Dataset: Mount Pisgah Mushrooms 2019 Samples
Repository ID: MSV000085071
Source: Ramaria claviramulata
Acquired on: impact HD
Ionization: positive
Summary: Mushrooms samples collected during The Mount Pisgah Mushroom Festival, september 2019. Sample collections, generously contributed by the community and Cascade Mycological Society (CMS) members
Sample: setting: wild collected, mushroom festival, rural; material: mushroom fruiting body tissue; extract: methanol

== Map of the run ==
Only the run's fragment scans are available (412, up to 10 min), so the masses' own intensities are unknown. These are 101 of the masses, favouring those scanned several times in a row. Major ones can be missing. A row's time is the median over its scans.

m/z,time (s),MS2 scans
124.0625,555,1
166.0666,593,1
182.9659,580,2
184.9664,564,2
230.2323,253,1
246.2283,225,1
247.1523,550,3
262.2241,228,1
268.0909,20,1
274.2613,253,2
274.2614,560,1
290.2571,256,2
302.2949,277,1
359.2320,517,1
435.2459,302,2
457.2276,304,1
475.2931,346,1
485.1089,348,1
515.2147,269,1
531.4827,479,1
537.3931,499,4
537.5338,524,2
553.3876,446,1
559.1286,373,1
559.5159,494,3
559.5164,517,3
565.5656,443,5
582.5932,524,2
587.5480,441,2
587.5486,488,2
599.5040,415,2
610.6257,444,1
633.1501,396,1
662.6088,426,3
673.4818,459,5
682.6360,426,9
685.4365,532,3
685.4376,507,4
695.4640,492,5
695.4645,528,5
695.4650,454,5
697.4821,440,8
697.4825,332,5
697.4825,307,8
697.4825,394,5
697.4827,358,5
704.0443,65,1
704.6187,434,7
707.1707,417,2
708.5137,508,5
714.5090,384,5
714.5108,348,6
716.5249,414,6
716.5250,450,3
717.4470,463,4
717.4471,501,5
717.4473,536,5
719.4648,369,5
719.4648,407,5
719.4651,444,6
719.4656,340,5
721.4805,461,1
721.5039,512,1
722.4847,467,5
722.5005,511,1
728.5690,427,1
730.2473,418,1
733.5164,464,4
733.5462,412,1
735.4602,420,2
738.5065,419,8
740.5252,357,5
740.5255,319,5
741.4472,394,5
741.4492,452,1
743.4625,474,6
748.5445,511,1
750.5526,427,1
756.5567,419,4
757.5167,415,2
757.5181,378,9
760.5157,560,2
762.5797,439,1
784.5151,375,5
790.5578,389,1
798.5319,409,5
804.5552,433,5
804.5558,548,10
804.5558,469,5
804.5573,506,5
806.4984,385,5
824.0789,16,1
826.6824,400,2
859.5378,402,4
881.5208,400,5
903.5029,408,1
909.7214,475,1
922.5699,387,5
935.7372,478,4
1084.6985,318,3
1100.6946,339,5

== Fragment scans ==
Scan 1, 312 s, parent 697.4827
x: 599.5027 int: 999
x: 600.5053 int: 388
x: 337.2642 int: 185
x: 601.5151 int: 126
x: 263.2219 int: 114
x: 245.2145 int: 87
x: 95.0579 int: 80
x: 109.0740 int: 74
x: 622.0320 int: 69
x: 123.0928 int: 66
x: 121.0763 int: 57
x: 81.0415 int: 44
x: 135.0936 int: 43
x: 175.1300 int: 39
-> Likely formula C39H69O8P ([M+H]+, ion C39H70O8P+).
Assigned peaks:
263.2219 C14H31O4+
599.5027 C39H67O4+ loss of H3PO4

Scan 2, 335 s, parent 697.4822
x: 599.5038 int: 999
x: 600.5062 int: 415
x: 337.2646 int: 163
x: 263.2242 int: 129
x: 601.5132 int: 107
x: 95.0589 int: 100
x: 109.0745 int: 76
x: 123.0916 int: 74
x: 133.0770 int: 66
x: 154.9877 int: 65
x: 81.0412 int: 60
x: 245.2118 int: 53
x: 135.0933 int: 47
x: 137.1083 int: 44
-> Likely formula C39H69O8P ([M+H]+, ion C39H70O8P+).
Assigned peaks:
245.2118 C14H29O3+
599.5038 C39H67O4+ loss of H3PO4

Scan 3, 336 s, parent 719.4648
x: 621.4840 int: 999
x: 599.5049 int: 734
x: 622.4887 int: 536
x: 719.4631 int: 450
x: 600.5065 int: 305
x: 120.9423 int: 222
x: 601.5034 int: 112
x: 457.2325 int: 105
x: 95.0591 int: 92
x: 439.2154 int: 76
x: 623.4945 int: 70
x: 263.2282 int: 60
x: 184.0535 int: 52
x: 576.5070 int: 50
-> Tentatively the lipid PA 36:4 (C39H69O8P, [M+Na]+).

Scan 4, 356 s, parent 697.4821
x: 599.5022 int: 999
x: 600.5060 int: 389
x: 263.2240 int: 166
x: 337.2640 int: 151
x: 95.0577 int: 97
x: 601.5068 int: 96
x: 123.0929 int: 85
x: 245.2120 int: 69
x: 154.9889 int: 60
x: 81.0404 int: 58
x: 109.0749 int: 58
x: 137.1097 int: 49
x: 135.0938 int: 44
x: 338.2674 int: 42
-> Likely formula C39H69O8P ([M+H]+, ion C39H70O8P+).
Assigned peaks:
154.9889 C6H4O3P+
245.2120 C14H29O3+
599.5022 C39H67O4+ loss of H3PO4

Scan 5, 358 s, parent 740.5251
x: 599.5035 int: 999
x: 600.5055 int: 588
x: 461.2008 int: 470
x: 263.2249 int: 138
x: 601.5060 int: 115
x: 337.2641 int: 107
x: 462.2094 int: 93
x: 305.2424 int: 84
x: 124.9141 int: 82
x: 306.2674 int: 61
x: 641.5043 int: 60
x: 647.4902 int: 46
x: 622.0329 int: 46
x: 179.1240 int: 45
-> [M+H]+ of PE 36:4, C41H74NO8P (rule-based lipid annotation).
Assigned peaks:
263.2249 C17H29NO+•
599.5035 C39H67O4+ loss of C2H8NO4P

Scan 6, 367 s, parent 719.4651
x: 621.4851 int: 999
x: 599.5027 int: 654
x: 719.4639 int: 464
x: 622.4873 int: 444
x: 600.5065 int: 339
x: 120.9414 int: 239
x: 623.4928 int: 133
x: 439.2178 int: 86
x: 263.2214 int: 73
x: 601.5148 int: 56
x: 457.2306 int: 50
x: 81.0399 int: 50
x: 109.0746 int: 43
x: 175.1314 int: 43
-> Tentatively the lipid PA 36:4 (C39H69O8P, [M+Na]+).
Assigned peaks:
263.2214 C14H31O4+
457.2306 C21H39NaO7P+
599.5027 C37H68NaO4+ loss of C2HO4P
621.4851 C39H66NaO4+ loss of H3PO4
719.4639 C39H69NaO8P+ precursor

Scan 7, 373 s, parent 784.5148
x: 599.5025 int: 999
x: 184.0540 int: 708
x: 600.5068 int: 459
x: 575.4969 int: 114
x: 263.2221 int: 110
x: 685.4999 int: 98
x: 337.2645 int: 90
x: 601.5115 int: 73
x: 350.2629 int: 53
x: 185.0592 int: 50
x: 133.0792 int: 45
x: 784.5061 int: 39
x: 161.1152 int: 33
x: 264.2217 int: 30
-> Probably PS 34:1, C40H76NO10P, as [M+Na]+. This ion alone may not settle the call.
Assigned peaks:
263.2221 C14H31O4+
784.5061 C40H76NNaO10P+ precursor

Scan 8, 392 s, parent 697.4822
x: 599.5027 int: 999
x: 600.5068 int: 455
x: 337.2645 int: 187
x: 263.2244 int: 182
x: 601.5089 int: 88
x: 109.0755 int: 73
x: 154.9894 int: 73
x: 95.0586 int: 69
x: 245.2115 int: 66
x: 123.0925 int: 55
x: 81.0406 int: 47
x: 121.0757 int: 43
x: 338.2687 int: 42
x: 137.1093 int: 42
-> Likely formula C39H69O8P ([M+H]+, ion C39H70O8P+).
Assigned peaks:
154.9894 C6H4O3P+
245.2115 C14H29O3+
599.5027 C39H67O4+ loss of H3PO4

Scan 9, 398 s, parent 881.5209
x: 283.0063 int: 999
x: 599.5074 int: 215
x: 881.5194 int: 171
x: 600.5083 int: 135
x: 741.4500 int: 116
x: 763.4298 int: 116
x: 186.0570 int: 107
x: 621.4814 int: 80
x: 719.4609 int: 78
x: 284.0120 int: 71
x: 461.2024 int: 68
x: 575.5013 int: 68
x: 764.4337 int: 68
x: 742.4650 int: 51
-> Tentatively the lipid PI 36:4 (C45H79O13P, [M+Na]+). This ion alone may not settle the call.
Assigned peaks:
719.4609 C39H69NaO8P+ loss of C6H10O5
881.5194 C45H79NaO13P+ precursor

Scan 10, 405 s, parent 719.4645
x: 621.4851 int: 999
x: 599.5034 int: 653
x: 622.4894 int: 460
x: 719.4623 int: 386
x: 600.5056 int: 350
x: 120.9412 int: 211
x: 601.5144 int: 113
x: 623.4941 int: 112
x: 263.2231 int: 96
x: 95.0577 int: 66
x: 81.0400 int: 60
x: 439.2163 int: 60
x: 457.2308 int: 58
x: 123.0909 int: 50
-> Tentatively the lipid PA 36:4 (C39H69O8P, [M+Na]+).
Assigned peaks:
263.2231 C14H31O4+
457.2308 C21H39NaO7P+
599.5034 C37H68NaO4+ loss of C2HO4P
621.4851 C39H66NaO4+ loss of H3PO4
719.4623 C39H69NaO8P+ precursor

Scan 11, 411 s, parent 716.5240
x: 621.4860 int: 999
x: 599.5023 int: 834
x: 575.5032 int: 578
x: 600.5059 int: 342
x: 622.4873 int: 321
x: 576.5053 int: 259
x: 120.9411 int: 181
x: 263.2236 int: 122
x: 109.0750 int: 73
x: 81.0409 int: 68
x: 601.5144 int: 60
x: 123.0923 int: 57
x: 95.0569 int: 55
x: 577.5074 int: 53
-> Fragments are those of a phosphatidylethanolamine. Mass fits PE 34:2, C39H74NO8P, as [M+H]+.
Assigned peaks:
263.2236 C17H29NO+•
575.5032 C37H67O4+ loss of C2H8NO4P
621.4860 C34H70O7P+ loss of C5H5NO

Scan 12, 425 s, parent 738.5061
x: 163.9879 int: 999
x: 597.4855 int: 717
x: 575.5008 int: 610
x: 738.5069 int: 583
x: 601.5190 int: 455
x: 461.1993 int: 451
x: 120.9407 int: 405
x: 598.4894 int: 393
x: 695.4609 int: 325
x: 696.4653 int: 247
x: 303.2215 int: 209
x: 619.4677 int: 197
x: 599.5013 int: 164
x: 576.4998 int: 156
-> Probably PE 34:2, C39H74NO8P, as [M+Na]+. This ion alone may not settle the call.
Assigned peaks:
576.4998 C36H66NO4+ loss of C3H8NaO4P
599.5013 C37H68NaO4+ loss of C2H6NO4P
695.4609 C37H69NaO8P+ loss of C2H5N
738.5069 C39H74NNaO8P+ precursor

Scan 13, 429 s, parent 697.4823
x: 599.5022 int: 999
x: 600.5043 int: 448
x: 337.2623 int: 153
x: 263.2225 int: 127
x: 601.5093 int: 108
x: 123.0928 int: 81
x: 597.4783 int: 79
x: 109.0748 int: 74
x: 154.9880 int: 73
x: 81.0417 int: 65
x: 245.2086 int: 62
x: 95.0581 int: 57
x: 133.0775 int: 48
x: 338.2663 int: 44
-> Likely formula C39H69O8P ([M+H]+, ion C39H70O8P+). Likely class: Glycerophospholipids.
Assigned peaks:
263.2225 C14H31O4+
599.5022 C39H67O4+ loss of H3PO4

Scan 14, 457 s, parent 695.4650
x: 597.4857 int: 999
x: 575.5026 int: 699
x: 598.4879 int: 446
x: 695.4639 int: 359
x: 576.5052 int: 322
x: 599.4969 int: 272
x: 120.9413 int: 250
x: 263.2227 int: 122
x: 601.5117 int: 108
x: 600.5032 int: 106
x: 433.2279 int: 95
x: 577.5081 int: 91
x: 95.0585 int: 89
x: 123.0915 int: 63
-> Probably PA 34:2, C37H69O8P, as [M+Na]+.
Assigned peaks:
263.2227 C14H31O4+
575.5026 C35H68NaO4+ loss of C2HO4P
597.4857 C37H66NaO4+ loss of H3PO4

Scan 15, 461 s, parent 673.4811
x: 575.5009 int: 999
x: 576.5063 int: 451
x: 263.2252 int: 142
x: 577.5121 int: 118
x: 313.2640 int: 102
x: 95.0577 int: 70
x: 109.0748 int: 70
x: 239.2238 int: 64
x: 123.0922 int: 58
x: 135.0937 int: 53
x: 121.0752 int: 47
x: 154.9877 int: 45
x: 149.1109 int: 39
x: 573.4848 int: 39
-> Appears at about the same time as scan 14, and the two masses fit one molecule, C37H69O8P, as [M+Na]+ there and [M+H]+ here. So this ion is probably C37H70O8P+.
Assigned peaks:
575.5009 C37H67O4+ loss of H3PO4

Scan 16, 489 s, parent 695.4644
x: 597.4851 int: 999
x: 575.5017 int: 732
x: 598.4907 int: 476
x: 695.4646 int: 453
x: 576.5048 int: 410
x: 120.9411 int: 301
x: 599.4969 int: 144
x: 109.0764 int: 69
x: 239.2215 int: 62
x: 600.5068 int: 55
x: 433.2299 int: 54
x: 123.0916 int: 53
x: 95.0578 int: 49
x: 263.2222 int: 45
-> Lipid PA 34:2 (C37H69O8P, [M+Na]+); chains and positions are not fixed.
Assigned peaks:
263.2222 C14H31O4+
575.5017 C35H68NaO4+ loss of C2HO4P
597.4851 C37H66NaO4+ loss of H3PO4
695.4646 C37H69NaO8P+ precursor

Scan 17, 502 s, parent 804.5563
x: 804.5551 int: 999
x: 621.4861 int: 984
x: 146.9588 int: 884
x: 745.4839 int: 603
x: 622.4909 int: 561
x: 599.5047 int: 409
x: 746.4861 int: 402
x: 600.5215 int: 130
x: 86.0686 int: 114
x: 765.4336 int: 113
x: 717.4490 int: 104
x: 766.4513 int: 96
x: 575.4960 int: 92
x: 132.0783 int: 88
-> Tentatively the lipid PC 36:4 (C44H80NO8P, [M+Na]+). This scan alone may not settle the call.
Assigned peaks:
132.0783 C7H11NNa+
599.5047 C39H67O4+
622.4909 C35H70NNaO4P+ loss of C9H10O4
717.4490 C39H67NaO8P+ loss of C5H13N
746.4861 C41H72NaO8P+•
804.5551 C44H80NNaO8P+ precursor

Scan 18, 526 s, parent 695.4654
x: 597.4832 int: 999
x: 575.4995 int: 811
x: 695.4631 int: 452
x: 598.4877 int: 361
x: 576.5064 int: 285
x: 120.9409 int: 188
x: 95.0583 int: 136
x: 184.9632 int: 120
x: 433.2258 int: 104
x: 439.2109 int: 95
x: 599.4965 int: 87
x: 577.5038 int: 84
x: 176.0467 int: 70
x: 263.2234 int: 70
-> Probably PA 34:2, C37H69O8P, as [M+Na]+.
Assigned peaks:
575.4995 C35H68NaO4+ loss of C2HO4P
597.4832 C37H66NaO4+ loss of H3PO4
695.4631 C37H69NaO8P+ precursor

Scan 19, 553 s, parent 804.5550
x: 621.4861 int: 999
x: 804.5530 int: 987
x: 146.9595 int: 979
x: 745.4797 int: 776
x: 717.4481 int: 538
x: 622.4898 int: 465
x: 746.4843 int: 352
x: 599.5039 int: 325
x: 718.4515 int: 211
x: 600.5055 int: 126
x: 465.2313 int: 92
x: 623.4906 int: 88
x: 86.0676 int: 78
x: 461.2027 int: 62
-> Tentatively the lipid PC 36:4 (C44H80NO8P, [M+Na]+).
Assigned peaks:
717.4481 C39H67NaO8P+ loss of C5H13N
745.4797 C41H71NaO8P+ loss of C3H9N
804.5530 C44H80NNaO8P+ precursor

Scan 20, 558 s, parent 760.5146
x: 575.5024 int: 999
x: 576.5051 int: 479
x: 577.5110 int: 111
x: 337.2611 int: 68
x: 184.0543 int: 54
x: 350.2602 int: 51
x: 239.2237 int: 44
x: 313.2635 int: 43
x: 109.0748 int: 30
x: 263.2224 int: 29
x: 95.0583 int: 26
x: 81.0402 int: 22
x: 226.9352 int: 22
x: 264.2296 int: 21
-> PS 34:2, C40H74NO10P, [M+H]+; phosphatidylserine by its class-specific fragments.
Assigned peaks:
575.5024 C37H67O4+ loss of C3H8NO6P

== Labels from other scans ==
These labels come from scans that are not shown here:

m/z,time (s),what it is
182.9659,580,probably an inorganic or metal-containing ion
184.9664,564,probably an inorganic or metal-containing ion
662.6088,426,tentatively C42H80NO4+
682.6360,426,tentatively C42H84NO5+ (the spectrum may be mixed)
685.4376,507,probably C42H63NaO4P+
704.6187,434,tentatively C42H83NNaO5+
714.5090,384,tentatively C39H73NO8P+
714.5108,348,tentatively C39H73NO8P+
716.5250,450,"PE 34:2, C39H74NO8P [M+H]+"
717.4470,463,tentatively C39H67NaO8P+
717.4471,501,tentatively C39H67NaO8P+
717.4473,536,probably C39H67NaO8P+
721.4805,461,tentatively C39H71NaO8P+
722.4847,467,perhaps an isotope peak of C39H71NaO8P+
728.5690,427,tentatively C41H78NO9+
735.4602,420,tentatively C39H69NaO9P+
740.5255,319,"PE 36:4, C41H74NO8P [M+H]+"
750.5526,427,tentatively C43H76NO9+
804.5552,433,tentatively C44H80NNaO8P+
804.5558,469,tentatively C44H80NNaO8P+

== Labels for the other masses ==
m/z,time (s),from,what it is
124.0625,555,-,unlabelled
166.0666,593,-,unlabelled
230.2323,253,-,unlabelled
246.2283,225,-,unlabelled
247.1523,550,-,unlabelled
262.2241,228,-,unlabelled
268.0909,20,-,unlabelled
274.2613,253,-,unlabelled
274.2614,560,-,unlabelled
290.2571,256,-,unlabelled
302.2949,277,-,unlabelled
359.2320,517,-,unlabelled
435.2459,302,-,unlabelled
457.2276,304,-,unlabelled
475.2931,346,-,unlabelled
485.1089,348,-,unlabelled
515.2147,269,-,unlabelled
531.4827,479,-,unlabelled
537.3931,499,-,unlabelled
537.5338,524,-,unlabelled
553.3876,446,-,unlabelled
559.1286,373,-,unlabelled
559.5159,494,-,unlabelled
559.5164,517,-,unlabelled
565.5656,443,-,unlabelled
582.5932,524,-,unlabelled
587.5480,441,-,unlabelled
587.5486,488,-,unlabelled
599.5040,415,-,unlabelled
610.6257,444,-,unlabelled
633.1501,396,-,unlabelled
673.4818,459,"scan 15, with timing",probably [M+H]+ of the molecule that gives 695.4650 (likely PA 34:2)
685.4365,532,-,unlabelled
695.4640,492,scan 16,"PA 34:2, C37H69O8P [M+Na]+"
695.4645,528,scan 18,"likely PA 34:2, C37H69O8P [M+Na]+"
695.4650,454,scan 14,"likely PA 34:2, C37H69O8P [M+Na]+"
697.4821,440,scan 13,probably C39H69O8P [M+H]+
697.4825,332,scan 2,probably C39H69O8P [M+H]+
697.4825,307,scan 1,probably C39H69O8P [M+H]+
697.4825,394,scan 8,probably C39H69O8P [M+H]+
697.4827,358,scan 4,probably C39H69O8P [M+H]+
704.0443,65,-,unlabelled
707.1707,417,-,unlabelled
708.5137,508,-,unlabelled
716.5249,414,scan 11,"PE 34:2, C39H74NO8P [M+H]+"
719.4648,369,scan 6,"tentatively PA 36:4, C39H69O8P [M+Na]+"
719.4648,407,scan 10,"tentatively PA 36:4, C39H69O8P [M+Na]+"
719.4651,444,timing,probably [M+Na]+ of the molecule that gives 697.4821 (C39H69O8P)
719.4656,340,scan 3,"tentatively PA 36:4, C39H69O8P [M+Na]+"
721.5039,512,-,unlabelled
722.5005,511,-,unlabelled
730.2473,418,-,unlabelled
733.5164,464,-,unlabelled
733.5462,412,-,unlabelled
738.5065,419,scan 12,"likely PE 34:2, C39H74NO8P [M+Na]+"
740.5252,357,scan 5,"PE 36:4, C41H74NO8P [M+H]+"
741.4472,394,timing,probably [M+2Na-H]+ of the molecule that gives 697.4825 (C39H69O8P)
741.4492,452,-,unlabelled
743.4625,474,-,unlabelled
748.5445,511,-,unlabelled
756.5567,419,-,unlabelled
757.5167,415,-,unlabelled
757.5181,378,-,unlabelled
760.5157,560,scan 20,"PS 34:2, C40H74NO10P [M+H]+"
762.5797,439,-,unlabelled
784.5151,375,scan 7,"likely PS 34:1, C40H76NO10P [M+Na]+"
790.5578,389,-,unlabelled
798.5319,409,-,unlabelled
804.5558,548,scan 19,"tentatively PC 36:4, C44H80NO8P [M+Na]+"
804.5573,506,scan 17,"tentatively PC 36:4, C44H80NO8P [M+Na]+"
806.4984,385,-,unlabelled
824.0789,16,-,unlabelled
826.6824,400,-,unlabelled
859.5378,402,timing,probably [M+H]+ of the molecule that gives 881.5208 (tentatively PI 36:4)
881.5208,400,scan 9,"tentatively PI 36:4, C45H79O13P [M+Na]+"
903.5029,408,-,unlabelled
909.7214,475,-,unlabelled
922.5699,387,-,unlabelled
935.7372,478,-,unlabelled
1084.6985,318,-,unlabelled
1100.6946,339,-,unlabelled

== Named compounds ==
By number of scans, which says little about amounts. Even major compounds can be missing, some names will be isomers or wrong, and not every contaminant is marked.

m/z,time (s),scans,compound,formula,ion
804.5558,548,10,tentatively PC 36:4,C44H80NO8P,[M+Na]+
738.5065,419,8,likely PE 34:2,C39H74NO8P,[M+Na]+
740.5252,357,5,PE 36:4,C41H74NO8P,[M+H]+
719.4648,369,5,tentatively PA 36:4,C39H69O8P,[M+Na]+
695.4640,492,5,PA 34:2,C37H69O8P,[M+Na]+
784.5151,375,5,likely PS 34:1,C40H76NO10P,[M+Na]+
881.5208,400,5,tentatively PI 36:4,C45H79O13P,[M+Na]+
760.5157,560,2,PS 34:2,C40H74NO10P,[M+H]+